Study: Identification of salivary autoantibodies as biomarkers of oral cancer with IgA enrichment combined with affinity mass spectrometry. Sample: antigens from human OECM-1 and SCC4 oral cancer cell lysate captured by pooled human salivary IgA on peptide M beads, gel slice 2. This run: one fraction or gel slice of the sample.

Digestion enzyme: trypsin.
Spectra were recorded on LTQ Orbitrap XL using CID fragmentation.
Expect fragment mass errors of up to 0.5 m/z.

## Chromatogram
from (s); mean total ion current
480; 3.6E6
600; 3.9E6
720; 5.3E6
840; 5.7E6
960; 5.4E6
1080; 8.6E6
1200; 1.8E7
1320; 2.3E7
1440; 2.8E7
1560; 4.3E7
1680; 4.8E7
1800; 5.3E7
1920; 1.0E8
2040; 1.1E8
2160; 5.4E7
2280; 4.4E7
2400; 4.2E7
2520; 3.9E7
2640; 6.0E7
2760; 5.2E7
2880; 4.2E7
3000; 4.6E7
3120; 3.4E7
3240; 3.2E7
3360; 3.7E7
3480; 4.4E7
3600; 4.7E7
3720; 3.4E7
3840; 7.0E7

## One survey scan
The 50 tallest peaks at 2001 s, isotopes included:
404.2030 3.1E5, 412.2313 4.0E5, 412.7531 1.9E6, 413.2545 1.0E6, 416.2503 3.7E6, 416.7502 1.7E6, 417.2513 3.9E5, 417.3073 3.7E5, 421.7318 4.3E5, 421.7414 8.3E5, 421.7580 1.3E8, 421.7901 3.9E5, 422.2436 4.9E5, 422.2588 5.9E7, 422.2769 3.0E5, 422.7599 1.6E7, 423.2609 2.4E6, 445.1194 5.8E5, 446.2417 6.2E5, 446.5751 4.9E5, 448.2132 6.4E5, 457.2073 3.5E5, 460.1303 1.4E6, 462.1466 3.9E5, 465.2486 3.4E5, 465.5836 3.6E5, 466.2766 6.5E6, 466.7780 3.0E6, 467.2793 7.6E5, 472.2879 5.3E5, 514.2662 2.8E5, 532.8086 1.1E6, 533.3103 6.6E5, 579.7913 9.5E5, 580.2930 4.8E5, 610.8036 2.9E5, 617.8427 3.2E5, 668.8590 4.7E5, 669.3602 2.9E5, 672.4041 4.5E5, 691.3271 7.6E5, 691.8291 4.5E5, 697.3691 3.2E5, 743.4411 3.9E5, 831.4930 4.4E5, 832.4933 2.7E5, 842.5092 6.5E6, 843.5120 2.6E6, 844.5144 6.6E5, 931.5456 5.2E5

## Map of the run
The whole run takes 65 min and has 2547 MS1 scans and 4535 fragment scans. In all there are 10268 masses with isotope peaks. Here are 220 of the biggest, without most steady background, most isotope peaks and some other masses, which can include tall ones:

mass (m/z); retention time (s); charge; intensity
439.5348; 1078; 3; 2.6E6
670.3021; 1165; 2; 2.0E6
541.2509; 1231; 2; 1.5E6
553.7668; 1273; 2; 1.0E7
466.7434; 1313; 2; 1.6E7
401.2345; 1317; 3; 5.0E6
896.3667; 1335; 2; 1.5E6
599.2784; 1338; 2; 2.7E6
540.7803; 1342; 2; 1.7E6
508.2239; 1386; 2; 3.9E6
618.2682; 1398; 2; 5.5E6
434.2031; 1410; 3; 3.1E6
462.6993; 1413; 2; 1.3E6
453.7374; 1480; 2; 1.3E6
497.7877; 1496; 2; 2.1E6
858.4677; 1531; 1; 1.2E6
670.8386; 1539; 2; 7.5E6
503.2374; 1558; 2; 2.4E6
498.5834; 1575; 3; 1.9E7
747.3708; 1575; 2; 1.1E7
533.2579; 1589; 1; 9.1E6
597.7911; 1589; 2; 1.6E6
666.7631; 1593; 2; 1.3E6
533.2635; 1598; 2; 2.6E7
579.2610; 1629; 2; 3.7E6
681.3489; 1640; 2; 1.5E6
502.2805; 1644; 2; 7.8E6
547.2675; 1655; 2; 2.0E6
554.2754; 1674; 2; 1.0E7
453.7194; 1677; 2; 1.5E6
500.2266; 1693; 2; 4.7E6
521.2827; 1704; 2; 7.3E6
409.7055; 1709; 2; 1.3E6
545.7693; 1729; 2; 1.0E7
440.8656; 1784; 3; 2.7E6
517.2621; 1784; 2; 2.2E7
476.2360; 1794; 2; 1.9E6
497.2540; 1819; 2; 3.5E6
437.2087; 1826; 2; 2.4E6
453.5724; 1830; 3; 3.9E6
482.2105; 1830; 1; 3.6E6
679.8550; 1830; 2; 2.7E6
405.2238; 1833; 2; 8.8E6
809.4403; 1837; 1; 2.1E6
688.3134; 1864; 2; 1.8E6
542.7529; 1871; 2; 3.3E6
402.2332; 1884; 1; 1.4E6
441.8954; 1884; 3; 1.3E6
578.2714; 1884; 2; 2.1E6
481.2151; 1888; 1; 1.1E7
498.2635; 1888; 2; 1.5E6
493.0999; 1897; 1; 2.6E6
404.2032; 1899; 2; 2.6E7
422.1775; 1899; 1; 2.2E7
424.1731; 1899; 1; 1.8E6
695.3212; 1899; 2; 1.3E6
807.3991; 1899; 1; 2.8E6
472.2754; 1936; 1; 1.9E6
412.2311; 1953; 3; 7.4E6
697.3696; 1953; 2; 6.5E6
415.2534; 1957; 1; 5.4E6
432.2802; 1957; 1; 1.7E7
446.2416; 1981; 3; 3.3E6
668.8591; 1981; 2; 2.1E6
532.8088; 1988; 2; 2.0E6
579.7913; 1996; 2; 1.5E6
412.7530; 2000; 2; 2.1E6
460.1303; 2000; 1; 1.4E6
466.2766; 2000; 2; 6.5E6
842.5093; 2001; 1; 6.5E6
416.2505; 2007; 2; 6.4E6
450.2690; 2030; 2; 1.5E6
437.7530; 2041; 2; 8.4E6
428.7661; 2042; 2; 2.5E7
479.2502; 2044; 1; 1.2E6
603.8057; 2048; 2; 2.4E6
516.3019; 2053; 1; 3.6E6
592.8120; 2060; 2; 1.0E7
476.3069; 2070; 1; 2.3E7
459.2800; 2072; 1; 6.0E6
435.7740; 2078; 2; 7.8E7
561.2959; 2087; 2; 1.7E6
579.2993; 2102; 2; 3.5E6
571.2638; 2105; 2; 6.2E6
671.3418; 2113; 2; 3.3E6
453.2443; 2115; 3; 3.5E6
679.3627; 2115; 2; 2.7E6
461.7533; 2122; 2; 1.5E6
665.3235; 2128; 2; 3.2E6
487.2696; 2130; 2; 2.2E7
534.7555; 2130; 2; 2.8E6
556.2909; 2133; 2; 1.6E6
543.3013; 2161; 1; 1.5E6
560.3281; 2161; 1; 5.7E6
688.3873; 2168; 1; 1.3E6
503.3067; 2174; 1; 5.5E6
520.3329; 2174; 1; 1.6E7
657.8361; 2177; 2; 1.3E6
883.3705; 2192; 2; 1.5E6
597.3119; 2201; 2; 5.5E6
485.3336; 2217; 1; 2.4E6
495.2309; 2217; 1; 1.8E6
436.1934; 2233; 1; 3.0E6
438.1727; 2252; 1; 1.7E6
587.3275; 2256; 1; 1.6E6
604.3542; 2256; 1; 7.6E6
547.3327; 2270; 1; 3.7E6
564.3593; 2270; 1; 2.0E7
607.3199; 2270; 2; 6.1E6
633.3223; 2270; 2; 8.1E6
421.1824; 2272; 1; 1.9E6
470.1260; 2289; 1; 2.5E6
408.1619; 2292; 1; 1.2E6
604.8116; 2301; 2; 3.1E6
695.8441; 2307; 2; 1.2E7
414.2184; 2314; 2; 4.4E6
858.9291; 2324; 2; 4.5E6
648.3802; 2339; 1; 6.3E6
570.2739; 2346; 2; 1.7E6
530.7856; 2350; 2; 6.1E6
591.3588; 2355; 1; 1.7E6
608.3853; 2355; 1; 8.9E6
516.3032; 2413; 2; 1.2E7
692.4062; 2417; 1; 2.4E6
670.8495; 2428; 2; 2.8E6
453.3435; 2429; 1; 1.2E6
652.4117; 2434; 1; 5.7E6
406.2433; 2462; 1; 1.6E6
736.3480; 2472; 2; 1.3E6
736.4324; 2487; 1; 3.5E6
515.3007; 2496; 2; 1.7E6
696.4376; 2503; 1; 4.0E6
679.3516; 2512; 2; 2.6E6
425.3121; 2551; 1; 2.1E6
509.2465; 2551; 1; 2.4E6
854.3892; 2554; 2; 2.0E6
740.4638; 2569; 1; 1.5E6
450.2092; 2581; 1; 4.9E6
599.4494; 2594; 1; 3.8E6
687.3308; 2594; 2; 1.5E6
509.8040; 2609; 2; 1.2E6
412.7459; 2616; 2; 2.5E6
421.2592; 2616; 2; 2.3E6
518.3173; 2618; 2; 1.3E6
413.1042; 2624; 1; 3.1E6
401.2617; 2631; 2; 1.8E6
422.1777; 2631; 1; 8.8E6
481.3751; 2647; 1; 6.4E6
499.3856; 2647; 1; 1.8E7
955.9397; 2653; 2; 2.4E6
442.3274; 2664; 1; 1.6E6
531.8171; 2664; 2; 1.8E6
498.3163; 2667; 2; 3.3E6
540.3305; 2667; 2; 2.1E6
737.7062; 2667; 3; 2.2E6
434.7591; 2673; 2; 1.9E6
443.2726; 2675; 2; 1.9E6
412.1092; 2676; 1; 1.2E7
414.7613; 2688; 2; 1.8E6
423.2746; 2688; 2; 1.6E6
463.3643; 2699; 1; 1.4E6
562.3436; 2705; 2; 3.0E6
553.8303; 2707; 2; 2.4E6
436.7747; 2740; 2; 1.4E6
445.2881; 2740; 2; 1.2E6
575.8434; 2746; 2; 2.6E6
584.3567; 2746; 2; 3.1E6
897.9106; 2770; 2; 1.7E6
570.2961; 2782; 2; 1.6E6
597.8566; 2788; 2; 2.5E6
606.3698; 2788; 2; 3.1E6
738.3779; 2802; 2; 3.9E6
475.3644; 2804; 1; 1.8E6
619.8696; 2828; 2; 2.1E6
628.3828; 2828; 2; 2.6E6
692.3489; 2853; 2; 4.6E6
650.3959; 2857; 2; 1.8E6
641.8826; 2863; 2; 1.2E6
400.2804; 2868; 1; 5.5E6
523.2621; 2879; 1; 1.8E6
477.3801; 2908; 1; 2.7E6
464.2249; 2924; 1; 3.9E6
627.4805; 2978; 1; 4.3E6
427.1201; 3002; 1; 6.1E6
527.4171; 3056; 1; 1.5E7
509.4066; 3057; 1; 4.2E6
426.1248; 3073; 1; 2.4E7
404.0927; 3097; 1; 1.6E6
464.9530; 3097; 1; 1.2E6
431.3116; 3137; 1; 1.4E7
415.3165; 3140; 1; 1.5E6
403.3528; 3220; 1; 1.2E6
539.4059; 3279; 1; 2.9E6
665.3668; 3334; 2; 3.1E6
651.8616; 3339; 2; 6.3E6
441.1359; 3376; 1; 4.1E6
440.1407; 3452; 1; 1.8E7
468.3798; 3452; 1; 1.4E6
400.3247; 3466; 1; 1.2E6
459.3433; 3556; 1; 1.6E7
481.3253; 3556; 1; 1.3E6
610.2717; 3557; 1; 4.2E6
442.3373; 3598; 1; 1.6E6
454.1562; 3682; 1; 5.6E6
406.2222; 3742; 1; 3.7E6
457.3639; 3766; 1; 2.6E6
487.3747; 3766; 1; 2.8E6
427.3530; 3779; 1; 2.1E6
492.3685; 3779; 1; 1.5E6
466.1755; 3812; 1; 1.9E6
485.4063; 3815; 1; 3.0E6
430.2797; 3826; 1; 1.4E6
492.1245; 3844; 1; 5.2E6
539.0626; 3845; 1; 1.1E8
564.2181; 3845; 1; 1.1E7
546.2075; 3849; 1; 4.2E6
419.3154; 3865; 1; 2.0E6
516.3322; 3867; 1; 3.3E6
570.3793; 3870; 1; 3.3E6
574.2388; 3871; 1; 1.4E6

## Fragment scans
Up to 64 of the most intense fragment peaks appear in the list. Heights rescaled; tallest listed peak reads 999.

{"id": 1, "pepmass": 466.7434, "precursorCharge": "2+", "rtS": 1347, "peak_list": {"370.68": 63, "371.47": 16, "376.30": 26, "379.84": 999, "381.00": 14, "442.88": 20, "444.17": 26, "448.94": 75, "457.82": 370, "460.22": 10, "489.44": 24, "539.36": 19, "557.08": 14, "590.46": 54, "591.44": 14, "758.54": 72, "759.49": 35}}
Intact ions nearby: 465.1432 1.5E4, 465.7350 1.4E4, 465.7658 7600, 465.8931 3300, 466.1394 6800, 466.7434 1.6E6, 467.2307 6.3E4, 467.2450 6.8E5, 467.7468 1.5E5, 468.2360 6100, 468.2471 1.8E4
Plausible peptides:
1) SSPATADKR, probability 90%
Protein: Protein Shroom3 (SHROOM3, Q8TF72)
What each peak is: {"y7^2+ or b8^2+": 379.84, "b5": 444.17, "p-H2O^2+": 457.82, "y4": 489.44, "y5": 590.46, "y5 isotope": 591.44}

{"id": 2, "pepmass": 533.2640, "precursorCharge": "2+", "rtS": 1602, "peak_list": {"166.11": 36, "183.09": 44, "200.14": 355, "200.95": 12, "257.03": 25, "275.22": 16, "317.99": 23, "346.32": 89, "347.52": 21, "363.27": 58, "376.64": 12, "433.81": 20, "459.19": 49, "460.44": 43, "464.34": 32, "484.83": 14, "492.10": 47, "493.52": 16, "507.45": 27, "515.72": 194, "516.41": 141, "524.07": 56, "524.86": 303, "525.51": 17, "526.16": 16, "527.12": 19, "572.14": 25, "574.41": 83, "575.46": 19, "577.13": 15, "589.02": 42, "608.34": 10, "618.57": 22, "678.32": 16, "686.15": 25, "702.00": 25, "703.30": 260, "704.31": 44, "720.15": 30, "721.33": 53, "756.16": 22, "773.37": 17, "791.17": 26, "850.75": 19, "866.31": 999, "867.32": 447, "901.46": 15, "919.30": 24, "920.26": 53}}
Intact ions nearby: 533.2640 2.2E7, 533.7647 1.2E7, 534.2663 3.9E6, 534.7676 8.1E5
Plausible peptides:
1) AQYEDIAQK, probability 99%
Protein: Keratin, type II cytoskeletal 1 (KRT1, P04264) (or a close relative), a common contaminant
What each peak is: {"b2-NH3": 183.09, "b2": 200.14, "y2-H2O": 257.03, "y3": 346.32, "b3": 363.27, "y7^2+": 433.81, "y4": 459.19, "b4": 492.10, "y5": 574.41, "y5 isotope": 575.46, "b5-H2O": 589.02, "y6": 703.30, "y6 isotope": 704.31, "b6": 720.15, "b7": 791.17, "y7": 866.31, "y7 isotope": 867.32, "b8": 919.30}

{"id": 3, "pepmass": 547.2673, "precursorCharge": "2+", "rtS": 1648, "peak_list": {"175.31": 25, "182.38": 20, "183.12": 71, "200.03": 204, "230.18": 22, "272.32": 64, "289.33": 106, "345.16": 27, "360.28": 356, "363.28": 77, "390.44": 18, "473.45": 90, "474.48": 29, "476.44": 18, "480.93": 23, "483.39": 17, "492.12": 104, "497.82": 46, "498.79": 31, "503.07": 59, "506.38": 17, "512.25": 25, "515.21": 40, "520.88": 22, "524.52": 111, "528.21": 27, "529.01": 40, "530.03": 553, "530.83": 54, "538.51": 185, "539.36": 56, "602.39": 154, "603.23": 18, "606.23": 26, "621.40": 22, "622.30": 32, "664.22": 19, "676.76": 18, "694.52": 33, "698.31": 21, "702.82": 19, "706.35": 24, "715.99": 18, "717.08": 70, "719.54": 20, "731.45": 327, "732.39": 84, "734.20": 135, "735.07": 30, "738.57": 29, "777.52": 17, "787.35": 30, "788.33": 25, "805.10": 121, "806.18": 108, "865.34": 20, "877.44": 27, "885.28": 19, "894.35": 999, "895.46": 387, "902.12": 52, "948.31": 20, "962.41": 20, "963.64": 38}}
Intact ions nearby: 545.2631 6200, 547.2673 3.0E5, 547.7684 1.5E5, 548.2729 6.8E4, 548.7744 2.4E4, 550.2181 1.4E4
Plausible peptides:
1) AQYEEIANR, probability 99%
Protein: Keratin, type II cytoskeletal 5 (KRT5, P13647) (or a close relative), a common contaminant
What each peak is: {"y1": 175.31, "b2-NH3": 183.12, "b2": 200.03, "y2": 289.33, "b3-H2O": 345.16, "y3": 360.28, "b3": 363.28, "y4": 473.45, "y4 isotope": 474.48, "b4": 492.12, "p-H2O^2+": 538.51, "y5": 602.39, "b5": 621.40, "y6": 731.45, "y6 isotope": 732.39, "b6": 734.20, "b6 isotope": 735.07, "b7-H2O": 787.35, "y7-NH3": 877.44, "y7": 894.35, "y7 isotope": 895.46}

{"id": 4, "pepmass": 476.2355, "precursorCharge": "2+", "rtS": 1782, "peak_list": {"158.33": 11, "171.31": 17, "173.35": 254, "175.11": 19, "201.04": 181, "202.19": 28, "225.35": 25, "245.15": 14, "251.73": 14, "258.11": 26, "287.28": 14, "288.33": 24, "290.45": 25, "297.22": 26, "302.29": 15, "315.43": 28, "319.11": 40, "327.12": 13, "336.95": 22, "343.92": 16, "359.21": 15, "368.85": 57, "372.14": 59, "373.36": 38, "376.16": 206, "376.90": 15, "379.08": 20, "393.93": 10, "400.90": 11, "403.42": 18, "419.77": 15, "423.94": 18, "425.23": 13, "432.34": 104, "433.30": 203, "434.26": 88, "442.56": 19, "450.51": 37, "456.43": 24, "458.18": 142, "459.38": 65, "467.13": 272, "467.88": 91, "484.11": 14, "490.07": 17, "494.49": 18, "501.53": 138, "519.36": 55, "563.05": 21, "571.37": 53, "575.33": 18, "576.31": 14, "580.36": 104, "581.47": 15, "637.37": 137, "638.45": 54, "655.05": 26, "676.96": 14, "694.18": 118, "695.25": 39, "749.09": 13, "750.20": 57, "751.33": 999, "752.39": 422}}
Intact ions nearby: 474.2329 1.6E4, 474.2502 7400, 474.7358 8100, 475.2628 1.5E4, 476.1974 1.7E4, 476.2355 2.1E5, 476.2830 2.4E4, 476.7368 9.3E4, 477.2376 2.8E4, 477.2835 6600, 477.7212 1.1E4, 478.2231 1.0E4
Plausible peptides:
1) SLGGGFGGGSR, probability 99%
Protein: Keratin, type I cytoskeletal 9 (KRT9, P35527) (or a close relative), a common contaminant
What each peak is: {"a2": 173.35, "b2": 201.04, "b3": 258.11, "b4-H2O": 297.22, "y3": 319.11, "b5": 372.14, "y4": 376.16, "y5": 433.30, "p-H2O^2+": 467.13, "b6": 519.36, "y6": 580.36, "y6 isotope": 581.47, "y7": 637.37, "y7 isotope": 638.45, "y8": 694.18, "y8 isotope": 695.25, "y9": 751.33, "y9 isotope": 752.39}

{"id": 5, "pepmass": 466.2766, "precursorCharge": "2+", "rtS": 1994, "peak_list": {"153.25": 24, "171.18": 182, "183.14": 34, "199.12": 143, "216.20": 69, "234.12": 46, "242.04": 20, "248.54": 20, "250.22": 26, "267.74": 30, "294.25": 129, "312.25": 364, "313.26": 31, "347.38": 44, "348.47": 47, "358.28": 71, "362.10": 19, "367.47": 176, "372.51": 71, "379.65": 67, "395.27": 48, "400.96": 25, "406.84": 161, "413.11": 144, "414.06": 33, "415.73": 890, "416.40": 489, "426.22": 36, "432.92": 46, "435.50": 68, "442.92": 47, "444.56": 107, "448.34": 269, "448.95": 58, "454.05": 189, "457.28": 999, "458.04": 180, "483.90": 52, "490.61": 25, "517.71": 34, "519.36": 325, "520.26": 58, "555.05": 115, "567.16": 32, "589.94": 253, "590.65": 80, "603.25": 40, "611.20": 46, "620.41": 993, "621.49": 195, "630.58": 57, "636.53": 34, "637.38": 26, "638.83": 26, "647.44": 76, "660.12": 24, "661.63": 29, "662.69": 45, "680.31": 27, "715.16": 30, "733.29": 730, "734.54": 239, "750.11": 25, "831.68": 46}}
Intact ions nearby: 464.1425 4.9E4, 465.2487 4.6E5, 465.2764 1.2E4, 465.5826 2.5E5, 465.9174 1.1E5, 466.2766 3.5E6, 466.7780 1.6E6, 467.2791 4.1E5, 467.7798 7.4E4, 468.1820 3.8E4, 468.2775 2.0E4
Plausible peptides:
1) TPLTATLSK, probability 99%
Protein: Immunoglobulin heavy constant alpha 1 (IGHA1, P01876)
What each peak is: {"a2": 171.18, "b2": 199.12, "y2": 234.12, "b3-H2O": 294.25, "b3": 312.25, "y3": 347.38, "y7^2+": 367.47, "b4-H2O": 395.27, "y8-H2O^2+": 406.84, "y8^2+": 415.73, "y4": 448.34, "p-H2O^2+": 457.28, "y5": 519.36, "y5 isotope": 520.26, "y6": 620.41, "y6 isotope": 621.49, "y7": 733.29}

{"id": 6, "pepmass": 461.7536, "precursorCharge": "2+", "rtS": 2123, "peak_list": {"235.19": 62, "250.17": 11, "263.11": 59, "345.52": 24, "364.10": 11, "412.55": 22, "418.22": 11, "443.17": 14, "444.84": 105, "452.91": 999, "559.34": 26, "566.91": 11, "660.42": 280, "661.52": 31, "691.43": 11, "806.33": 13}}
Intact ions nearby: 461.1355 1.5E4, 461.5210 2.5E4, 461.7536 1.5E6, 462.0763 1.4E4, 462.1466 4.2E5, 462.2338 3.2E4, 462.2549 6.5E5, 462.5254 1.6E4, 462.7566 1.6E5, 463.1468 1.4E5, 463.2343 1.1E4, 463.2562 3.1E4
Plausible peptides:
1) VYTVDLGR, probability 99%
Protein: Polymeric immunoglobulin receptor (PIGR, P01833)
What each peak is: {"a2": 235.19, "b2": 263.11, "y7^2+": 412.55, "p-H2O^2+": 452.91, "y5": 559.34, "y6": 660.42, "y6 isotope": 661.52, "b6": 691.43}

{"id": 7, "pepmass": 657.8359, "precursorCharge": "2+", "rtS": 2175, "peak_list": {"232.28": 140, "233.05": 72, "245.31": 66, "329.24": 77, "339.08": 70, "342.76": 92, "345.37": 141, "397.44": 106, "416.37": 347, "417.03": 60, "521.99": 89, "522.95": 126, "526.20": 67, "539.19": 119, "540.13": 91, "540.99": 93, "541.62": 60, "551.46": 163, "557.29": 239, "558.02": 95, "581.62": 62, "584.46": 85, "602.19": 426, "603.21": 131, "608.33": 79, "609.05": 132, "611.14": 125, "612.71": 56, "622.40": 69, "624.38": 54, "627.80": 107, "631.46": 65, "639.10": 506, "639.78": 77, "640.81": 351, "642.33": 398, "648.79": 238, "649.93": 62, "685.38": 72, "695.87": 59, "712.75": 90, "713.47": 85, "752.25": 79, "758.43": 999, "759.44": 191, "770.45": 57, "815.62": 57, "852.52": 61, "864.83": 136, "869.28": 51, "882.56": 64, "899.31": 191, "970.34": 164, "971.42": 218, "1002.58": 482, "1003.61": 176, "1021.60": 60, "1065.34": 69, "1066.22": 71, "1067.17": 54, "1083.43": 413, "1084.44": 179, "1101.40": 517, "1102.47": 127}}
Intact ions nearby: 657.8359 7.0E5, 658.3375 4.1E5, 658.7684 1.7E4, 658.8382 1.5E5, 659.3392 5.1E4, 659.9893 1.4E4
Plausible peptides:
1) VNVDEVGGEALGR, probability 99%
Protein: Hemoglobin subunit beta (HBB, P68871) (or a close relative)
What each peak is: {"y2": 232.28, "y3": 345.37, "y4": 416.37, "b5-H2O": 539.19, "y11^2+": 551.46, "b5": 557.29, "y6": 602.19, "y6 isotope": 603.21, "y12^2+": 608.33, "p-H2O^2+": 648.79, "a7": 685.38, "b7": 713.47, "b8-H2O": 752.25, "y8": 758.43, "y8 isotope": 759.44, "b8": 770.45, "b9-NH3": 882.56, "b9": 899.31, "b10": 970.34, "y10": 1002.58, "y10 isotope": 1003.61, "b11": 1083.43, "b11 isotope": 1084.44, "y11": 1101.40, "y11 isotope": 1102.47}

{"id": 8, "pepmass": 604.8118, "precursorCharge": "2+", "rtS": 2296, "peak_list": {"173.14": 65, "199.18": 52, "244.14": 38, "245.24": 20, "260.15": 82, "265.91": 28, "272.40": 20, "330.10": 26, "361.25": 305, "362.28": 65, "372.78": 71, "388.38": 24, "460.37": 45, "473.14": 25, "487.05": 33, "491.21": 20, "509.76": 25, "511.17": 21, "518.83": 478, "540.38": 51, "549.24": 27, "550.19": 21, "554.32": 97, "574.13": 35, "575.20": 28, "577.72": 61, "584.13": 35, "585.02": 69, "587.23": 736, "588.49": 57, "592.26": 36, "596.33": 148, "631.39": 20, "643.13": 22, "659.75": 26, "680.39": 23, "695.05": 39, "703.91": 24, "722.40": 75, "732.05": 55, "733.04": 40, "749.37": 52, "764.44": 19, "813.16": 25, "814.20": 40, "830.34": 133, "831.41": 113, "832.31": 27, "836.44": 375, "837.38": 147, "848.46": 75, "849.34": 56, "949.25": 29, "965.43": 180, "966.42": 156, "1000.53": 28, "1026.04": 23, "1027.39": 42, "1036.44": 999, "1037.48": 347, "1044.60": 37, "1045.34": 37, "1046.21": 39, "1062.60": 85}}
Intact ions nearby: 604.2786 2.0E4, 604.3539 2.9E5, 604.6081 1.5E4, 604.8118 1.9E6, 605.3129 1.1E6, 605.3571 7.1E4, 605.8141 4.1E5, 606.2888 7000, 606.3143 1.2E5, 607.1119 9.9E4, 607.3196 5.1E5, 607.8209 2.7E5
Plausible peptides:
1) TAAENDFVTLK, probability 99%
Protein: Keratin, type II cytoskeletal 2 epidermal (KRT2, P35908) (or a close relative), a common contaminant
What each peak is: {"b2": 173.14, "b3": 244.14, "y2": 260.15, "y3": 361.25, "y3 isotope": 362.28, "y4": 460.37, "y9^2+": 518.83, "y10^2+": 554.32, "b6-H2O": 584.13, "y6": 722.40, "b7": 749.37, "b8-H2O": 830.34, "y7": 836.44, "y7 isotope": 837.38, "b8": 848.46, "y8": 965.43, "y9": 1036.44, "y9 isotope": 1037.48, "b10-H2O": 1044.60, "b10": 1062.60}

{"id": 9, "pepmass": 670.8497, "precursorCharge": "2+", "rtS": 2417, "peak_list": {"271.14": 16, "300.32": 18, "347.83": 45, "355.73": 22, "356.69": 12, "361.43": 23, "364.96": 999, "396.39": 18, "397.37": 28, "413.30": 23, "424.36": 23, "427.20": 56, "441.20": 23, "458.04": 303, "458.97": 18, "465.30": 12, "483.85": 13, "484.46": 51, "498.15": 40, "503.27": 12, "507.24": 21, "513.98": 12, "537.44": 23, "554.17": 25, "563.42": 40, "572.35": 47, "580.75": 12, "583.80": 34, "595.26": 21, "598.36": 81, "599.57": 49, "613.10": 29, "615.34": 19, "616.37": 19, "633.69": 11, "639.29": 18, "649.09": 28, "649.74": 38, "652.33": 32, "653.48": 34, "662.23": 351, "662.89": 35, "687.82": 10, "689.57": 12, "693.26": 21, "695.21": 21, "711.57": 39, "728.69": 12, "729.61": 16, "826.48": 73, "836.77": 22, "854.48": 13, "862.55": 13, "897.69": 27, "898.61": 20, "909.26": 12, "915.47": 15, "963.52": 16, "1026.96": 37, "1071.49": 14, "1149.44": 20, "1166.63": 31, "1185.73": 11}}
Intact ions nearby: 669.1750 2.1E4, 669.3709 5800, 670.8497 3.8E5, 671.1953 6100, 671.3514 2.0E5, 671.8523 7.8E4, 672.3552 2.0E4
Plausible peptides:
1) (pyro)-QSVEADINGLRR, probability 95%
Protein: Keratin, type I cytoskeletal 10 (KRT10, P13645) (or a close relative), a common contaminant
What each peak is: {"y6^2+": 364.96, "y8^2+": 458.04, "b5": 498.15, "b6-H2O": 595.26, "y5-NH3": 598.36, "b6": 613.10, "p-H2O^2+": 662.23, "y6-NH3": 711.57, "y7-NH3": 826.48, "b11": 1166.63}

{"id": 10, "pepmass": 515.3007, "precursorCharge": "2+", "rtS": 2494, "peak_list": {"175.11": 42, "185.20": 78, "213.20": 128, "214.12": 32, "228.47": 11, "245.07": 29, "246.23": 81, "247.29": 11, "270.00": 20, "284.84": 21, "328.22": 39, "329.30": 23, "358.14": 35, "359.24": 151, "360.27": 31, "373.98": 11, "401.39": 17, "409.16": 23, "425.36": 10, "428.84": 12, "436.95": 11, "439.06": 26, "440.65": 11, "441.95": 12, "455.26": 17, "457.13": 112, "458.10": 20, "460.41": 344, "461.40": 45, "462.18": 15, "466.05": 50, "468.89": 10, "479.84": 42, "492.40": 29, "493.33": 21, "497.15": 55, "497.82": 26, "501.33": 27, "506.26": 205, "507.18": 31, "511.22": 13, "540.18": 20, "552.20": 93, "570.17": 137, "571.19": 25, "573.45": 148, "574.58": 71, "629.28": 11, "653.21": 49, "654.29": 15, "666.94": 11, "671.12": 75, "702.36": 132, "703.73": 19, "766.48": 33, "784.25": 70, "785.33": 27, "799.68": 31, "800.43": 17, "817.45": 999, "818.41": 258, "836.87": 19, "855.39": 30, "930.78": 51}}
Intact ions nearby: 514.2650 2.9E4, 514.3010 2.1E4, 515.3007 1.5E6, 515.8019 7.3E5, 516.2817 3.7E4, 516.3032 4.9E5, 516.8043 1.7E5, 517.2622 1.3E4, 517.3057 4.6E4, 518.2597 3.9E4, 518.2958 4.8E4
Plausible peptides:
1) VLDELTLAR, probability 99%
Protein: Keratin, type I cytoskeletal 14 (KRT14, P02533) (or a close relative), a common contaminant
What each peak is: {"y1": 175.11, "a2": 185.20, "b2": 213.20, "y2": 246.23, "b3": 328.22, "y3": 359.24, "y3 isotope": 360.27, "b4": 457.13, "b4 isotope": 458.10, "y4": 460.41, "y4 isotope": 461.40, "p-H2O^2+": 506.26, "b5-H2O": 552.20, "b5": 570.17, "b5 isotope": 571.19, "y5": 573.45, "y5 isotope": 574.58, "b6-H2O": 653.21, "b6-H2O isotope": 654.29, "y6": 702.36, "b7-H2O": 766.48, "b7": 784.25, "b7 isotope": 785.33, "y7": 817.45, "y7 isotope": 818.41, "b8": 855.39}

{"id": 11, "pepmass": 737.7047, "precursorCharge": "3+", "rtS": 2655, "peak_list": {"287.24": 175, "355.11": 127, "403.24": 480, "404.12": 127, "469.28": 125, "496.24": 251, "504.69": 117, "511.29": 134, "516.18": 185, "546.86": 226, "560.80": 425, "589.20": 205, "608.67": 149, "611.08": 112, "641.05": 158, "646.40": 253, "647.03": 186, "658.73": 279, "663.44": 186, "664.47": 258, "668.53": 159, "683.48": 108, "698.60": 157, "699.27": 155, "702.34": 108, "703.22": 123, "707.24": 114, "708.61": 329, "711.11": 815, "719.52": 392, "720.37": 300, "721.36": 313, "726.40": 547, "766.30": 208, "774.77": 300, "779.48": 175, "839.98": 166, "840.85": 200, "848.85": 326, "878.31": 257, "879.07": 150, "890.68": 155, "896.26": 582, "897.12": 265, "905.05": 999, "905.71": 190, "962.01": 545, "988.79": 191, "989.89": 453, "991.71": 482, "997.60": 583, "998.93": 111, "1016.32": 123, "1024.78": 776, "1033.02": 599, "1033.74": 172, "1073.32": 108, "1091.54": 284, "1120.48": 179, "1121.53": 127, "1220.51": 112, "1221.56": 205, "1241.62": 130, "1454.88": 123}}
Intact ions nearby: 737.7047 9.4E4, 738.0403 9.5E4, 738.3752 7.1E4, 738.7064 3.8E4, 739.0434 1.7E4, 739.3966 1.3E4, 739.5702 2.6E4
Plausible peptides:
1) LGEHNIDVLEGNEQFINAAK, probability 99%
Protein: Trypsin (P00761, Sus scrofa), a common contaminant
What each peak is: {"y4": 403.24, "y4 isotope": 404.12, "b9^2+": 496.24, "y5": 516.18, "b10^2+": 560.80, "b11^2+": 589.20, "y11^2+": 611.08, "y6": 663.44, "b6": 664.47, "b13^2+": 711.11, "y14^2+ or b14^2+": 774.77, "b7": 779.48, "b15^2+": 848.85, "b8": 878.31, "b16^2+": 905.05, "b17^2+": 962.01, "b9": 991.71, "b18^2+": 997.60, "b19^2+": 1033.02, "y10": 1091.54, "b10": 1120.48, "b10 isotope": 1121.53, "y11": 1220.51}

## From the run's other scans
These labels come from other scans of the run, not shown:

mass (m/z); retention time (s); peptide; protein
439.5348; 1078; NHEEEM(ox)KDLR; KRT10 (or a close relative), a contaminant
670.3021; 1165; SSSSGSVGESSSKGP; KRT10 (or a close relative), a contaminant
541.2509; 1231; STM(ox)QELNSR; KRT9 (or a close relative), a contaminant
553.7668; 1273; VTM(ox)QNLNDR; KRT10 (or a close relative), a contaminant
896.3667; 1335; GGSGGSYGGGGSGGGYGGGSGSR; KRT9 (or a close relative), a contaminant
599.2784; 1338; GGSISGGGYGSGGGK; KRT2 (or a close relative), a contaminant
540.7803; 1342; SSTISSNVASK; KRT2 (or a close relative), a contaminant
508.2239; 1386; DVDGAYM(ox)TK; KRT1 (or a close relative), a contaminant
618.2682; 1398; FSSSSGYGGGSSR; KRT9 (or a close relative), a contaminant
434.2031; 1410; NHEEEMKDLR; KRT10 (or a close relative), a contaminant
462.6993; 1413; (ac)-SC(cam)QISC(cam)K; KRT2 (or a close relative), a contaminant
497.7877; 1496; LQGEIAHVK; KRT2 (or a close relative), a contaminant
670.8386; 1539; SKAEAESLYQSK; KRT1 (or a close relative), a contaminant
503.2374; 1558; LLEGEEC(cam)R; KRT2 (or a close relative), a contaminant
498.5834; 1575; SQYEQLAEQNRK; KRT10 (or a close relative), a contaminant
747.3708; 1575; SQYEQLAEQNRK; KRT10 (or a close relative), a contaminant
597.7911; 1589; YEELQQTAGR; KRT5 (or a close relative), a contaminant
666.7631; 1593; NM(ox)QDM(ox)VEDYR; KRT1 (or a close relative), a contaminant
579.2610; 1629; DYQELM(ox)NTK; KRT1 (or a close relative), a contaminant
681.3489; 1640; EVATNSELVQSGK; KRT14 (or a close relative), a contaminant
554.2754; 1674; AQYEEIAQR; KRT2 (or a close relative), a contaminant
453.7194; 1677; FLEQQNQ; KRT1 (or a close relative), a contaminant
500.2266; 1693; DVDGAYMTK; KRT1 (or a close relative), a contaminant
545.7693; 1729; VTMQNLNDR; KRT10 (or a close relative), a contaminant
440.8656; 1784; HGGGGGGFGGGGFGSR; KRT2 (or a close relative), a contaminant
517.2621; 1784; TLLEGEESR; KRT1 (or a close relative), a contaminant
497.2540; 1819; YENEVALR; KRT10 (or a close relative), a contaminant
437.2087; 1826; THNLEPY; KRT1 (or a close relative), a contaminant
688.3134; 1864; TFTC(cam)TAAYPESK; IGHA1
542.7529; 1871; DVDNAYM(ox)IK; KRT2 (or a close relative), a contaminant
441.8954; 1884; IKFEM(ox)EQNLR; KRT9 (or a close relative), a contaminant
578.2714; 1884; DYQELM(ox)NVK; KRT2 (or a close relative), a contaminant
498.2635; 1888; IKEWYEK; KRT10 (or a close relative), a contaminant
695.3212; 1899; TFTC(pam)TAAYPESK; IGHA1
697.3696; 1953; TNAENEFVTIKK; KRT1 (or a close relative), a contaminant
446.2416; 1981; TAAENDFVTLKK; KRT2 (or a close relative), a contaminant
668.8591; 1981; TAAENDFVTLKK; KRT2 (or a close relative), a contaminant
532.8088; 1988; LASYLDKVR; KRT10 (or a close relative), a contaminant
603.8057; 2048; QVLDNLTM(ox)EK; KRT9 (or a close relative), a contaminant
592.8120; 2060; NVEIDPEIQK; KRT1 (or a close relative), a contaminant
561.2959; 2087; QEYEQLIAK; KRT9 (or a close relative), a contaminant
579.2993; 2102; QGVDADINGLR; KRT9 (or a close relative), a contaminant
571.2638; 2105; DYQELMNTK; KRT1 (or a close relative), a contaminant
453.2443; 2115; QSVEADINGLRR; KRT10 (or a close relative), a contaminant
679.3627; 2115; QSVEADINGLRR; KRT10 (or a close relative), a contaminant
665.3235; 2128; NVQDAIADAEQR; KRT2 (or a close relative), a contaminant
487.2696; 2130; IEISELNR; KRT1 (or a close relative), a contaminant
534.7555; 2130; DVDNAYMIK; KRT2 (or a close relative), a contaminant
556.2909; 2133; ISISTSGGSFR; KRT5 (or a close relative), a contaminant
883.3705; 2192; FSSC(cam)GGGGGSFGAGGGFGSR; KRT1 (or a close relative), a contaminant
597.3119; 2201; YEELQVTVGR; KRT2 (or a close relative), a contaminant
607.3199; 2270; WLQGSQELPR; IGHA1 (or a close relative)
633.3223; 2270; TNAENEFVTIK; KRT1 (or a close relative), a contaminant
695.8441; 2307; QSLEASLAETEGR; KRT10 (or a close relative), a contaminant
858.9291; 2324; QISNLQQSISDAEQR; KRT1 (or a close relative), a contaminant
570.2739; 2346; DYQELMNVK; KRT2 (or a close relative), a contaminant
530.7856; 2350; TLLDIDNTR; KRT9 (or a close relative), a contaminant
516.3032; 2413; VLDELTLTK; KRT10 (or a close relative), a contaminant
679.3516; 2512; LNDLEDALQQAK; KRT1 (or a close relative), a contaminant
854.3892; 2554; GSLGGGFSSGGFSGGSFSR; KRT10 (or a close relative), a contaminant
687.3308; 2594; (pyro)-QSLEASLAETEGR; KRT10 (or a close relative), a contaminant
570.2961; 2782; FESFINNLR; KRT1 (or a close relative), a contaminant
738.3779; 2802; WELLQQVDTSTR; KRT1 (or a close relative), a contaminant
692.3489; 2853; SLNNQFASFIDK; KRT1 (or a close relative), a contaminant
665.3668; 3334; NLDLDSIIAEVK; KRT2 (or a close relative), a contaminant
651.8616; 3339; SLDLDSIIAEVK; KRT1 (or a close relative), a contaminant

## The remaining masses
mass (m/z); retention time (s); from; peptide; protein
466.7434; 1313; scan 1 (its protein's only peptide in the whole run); SSPATADKR; SHROOM3 (rests on one peptide)
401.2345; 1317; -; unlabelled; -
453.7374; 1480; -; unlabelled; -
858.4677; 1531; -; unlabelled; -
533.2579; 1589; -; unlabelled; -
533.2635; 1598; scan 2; AQYEDIAQK; KRT1 (or a close relative), a contaminant
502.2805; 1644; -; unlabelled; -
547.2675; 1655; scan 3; AQYEEIANR; KRT5 (or a close relative), a contaminant
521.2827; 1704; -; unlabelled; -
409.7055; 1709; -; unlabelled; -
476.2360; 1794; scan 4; SLGGGFGGGSR; KRT9 (or a close relative), a contaminant
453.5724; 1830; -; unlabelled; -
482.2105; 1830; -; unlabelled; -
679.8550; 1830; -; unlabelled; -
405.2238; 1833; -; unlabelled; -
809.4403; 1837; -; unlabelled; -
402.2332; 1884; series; likely an ethoxylated polymer, in a series with steps of C2H4O; -
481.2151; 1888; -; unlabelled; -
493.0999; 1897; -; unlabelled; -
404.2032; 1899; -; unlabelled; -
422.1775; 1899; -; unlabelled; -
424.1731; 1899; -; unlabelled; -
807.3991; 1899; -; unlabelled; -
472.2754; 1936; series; likely an ethoxylated polymer, in a series with steps of C2H4O; -
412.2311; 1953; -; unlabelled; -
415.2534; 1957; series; likely an ethoxylated polymer, in a series with steps of C2H4O; -
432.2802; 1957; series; likely an ethoxylated polymer, in a series with steps of C2H4O; -
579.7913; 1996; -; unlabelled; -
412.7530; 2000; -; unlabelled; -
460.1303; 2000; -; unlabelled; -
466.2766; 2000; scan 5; TPLTATLSK; IGHA1
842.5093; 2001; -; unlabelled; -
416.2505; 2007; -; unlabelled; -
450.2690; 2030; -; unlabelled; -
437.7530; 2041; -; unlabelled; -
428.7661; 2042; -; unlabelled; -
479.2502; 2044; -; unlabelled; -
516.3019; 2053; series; likely an ethoxylated polymer, in a series with steps of C2H4O; -
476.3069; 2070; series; likely an ethoxylated polymer, in a series with steps of C2H4O; -
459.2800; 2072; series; likely an ethoxylated polymer, in a series with steps of C2H4O; -
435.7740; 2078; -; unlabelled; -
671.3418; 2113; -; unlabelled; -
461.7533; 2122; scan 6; VYTVDLGR; PIGR
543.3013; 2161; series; likely an ethoxylated polymer, in a series with steps of C2H4O; -
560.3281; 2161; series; likely an ethoxylated polymer, in a series with steps of C2H4O; -
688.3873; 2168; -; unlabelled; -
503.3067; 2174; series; likely an ethoxylated polymer, in a series with steps of C2H4O; -
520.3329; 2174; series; likely an ethoxylated polymer, in a series with steps of C2H4O; -
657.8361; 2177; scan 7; VNVDEVGGEALGR; HBB (or a close relative)
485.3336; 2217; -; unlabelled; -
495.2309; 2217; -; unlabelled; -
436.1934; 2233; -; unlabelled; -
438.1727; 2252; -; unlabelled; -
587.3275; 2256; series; likely an ethoxylated polymer, in a series with steps of C2H4O; -
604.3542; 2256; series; likely an ethoxylated polymer, in a series with steps of C2H4O; -
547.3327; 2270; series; likely an ethoxylated polymer, in a series with steps of C2H4O; -
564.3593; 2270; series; likely an ethoxylated polymer, in a series with steps of C2H4O; -
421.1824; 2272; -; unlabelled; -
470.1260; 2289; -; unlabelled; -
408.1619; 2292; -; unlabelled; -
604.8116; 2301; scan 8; TAAENDFVTLK; KRT2 (or a close relative), a contaminant
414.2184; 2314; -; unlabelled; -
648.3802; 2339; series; likely an ethoxylated polymer, in a series with steps of C2H4O; -
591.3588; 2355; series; likely an ethoxylated polymer, in a series with steps of C2H4O; -
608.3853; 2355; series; likely an ethoxylated polymer, in a series with steps of C2H4O; -
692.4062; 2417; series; likely an ethoxylated polymer, in a series with steps of C2H4O; -
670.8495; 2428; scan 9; (pyro)-QSVEADINGLRR; KRT10 (or a close relative), a contaminant
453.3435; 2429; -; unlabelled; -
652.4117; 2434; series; likely an ethoxylated polymer, in a series with steps of C2H4O; -
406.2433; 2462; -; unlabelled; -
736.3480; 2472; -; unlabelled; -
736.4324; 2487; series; likely an ethoxylated polymer, in a series with steps of C2H4O; -
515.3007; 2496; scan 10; VLDELTLAR; KRT14 (or a close relative), a contaminant
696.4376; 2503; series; likely an ethoxylated polymer, in a series with steps of C2H4O; -
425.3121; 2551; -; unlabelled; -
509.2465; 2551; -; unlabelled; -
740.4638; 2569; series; likely an ethoxylated polymer, in a series with steps of C2H4O; -
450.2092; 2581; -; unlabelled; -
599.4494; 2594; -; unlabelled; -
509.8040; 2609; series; likely an ethoxylated polymer, in a series with steps of C2H4O; -
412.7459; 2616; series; likely an ethoxylated polymer, in a series with steps of C2H4O; -
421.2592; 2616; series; likely an ethoxylated polymer, in a series with steps of C2H4O; -
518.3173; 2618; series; likely an ethoxylated polymer, in a series with steps of C2H4O; -
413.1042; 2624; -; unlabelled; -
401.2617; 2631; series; likely an ethoxylated polymer, in a series with steps of C2H4O; -
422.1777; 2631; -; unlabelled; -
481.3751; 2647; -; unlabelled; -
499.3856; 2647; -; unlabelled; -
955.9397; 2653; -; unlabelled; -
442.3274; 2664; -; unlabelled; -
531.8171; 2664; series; likely an ethoxylated polymer, in a series with steps of C2H4O; -
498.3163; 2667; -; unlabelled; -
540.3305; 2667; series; likely an ethoxylated polymer, in a series with steps of C2H4O; -
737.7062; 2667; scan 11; LGEHNIDVLEGNEQFINAAK; Trypsin (P00761) of Sus scrofa, a contaminant
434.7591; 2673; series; likely an ethoxylated polymer, in a series with steps of C2H4O; -
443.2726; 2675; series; likely an ethoxylated polymer, in a series with steps of C2H4O; -
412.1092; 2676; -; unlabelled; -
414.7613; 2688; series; likely an ethoxylated polymer, in a series with steps of C2H4O; -
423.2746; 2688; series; likely an ethoxylated polymer, in a series with steps of C2H4O; -
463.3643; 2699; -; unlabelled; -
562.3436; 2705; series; likely an ethoxylated polymer, in a series with steps of C2H4O; -
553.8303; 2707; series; likely an ethoxylated polymer, in a series with steps of C2H4O; -
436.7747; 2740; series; likely an ethoxylated polymer, in a series with steps of C2H4O; -
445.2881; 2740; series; likely an ethoxylated polymer, in a series with steps of C2H4O; -
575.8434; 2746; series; likely an ethoxylated polymer, in a series with steps of C2H4O; -
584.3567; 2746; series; likely an ethoxylated polymer, in a series with steps of C2H4O; -
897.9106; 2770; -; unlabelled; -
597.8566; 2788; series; likely an ethoxylated polymer, in a series with steps of C2H4O; -
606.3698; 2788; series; likely an ethoxylated polymer, in a series with steps of C2H4O; -
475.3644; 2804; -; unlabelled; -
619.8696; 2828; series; likely an ethoxylated polymer, in a series with steps of C2H4O; -
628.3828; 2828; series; likely an ethoxylated polymer, in a series with steps of C2H4O; -
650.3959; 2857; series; likely an ethoxylated polymer, in a series with steps of C2H4O; -
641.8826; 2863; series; likely an ethoxylated polymer, in a series with steps of C2H4O; -
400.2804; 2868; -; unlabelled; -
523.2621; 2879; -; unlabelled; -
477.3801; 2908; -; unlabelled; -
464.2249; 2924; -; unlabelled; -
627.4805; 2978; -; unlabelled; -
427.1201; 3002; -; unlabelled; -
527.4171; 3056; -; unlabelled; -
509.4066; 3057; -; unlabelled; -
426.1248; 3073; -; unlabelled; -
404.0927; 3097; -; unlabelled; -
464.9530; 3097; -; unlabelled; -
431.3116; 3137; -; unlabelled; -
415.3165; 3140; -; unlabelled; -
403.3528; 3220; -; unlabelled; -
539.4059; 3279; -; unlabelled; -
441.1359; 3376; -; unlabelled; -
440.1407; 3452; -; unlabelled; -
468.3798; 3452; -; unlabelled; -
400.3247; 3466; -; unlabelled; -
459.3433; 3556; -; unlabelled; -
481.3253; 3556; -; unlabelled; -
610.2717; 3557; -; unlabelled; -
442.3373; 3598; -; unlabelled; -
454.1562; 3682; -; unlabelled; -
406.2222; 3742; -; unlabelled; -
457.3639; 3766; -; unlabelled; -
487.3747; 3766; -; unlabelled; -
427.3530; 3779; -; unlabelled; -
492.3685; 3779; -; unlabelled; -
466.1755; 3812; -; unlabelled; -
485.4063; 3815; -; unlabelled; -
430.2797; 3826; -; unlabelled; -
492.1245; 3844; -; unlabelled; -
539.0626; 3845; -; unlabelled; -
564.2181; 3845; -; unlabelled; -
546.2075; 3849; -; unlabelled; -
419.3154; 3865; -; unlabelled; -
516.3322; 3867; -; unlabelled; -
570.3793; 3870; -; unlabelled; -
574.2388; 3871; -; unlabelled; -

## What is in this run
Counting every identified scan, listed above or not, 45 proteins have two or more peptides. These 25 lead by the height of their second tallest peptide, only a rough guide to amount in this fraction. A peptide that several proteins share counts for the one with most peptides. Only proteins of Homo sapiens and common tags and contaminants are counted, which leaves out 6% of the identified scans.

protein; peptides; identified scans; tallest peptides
Trypsin (P00761, Sus scrofa), a common contaminant; 16; 74; 1.3E8 3.6E7 2.2E6
Keratin, type II cytoskeletal 1 (KRT1, P04264), a common contaminant; 69; 309; 2.8E7 2.6E7 2.2E7
Keratin, type I cytoskeletal 10 (KRT10, P13645), a common contaminant; 51; 215; 1.9E7 1.7E7 1.2E7
Keratin, type II cytoskeletal 2 epidermal (KRT2, P35908), a common contaminant; 45; 149; 1.0E7 8.7E6 6.5E6
Immunoglobulin heavy constant alpha 1 (IGHA1, P01876); 10; 34; 7.8E6 6.5E6 6.1E6
Keratin, type I cytoskeletal 9 (KRT9, P35527), a common contaminant; 31; 94; 6.1E6 5.5E6 5.2E6
Keratin, type I cytoskeletal 14 (KRT14, P02533), a common contaminant; 21; 48; 1.7E6 1.7E6 1.5E6
Keratin, type II cytoskeletal 5 (KRT5, P13647), a common contaminant; 24; 57; 2.0E6 1.6E6 1.6E6
Actin, cytoplasmic 2 (ACTG1, P63261) (or a close relative); 11; 24; 1.1E6 8.4E5 5.8E5
Polymeric immunoglobulin receptor (PIGR, P01833); 17; 43; 1.5E6 7.3E5 5.7E5
Hemoglobin subunit beta (HBB, P68871); 7; 13; 1.3E6 6.5E5 2.6E5
Dermcidin (DCD, P81605), a common contaminant; 5; 8; 9.3E5 6.1E5 2.8E5
Neutrophil defensin 3 (DEFA3, P59666) (or a close relative); 3; 8; 7.3E5 5.9E5 3.6E4
Albumin (ALB, P02768); 14; 32; 4.7E5 4.1E5 2.9E5
Keratin, type II cytoskeletal 6A (KRT6A, P02538), a common contaminant; 14; 26; 5.0E5 3.4E5 3.4E5
Immunoglobulin alpha-2 heavy chain (P0DOX2); 3; 5; 5.4E5 2.9E5 1.5E5
Hemoglobin subunit alpha (HBA1, P69905); 3; 6; 3.6E5 1.9E5 1.0E5
Keratin, type I cytoskeletal 16 (KRT16, P08779), a common contaminant; 14; 24; 2.9E5 1.7E5 1.4E5
Immunoglobulin kappa light chain (P0DOX7) (or a close relative); 6; 12; 2.2E5 1.7E5 1.6E5
Hornerin (HRNR, Q86YZ3), a common contaminant; 6; 18; 3.9E5 1.2E5 6.0E4
Keratinocyte proline-rich protein (KPRP, Q5T749), a common contaminant; 6; 12; 1.3E5 1.1E5 1.1E5
Immunoglobulin lambda constant 2 (IGLC2, P0DOY2) (or a close relative); 2; 5; 1.6E6 1.1E5
Desmoplakin (DSP, P15924); 8; 11; 8.6E4 8.5E4 8.5E4
Junction plakoglobin (JUP, P14923); 6; 10; 8.8E4 8.5E4 5.7E4
Filaggrin-2 (FLG2, Q5D862), a common contaminant; 4; 5; 3.5E5 8.1E4 3.5E4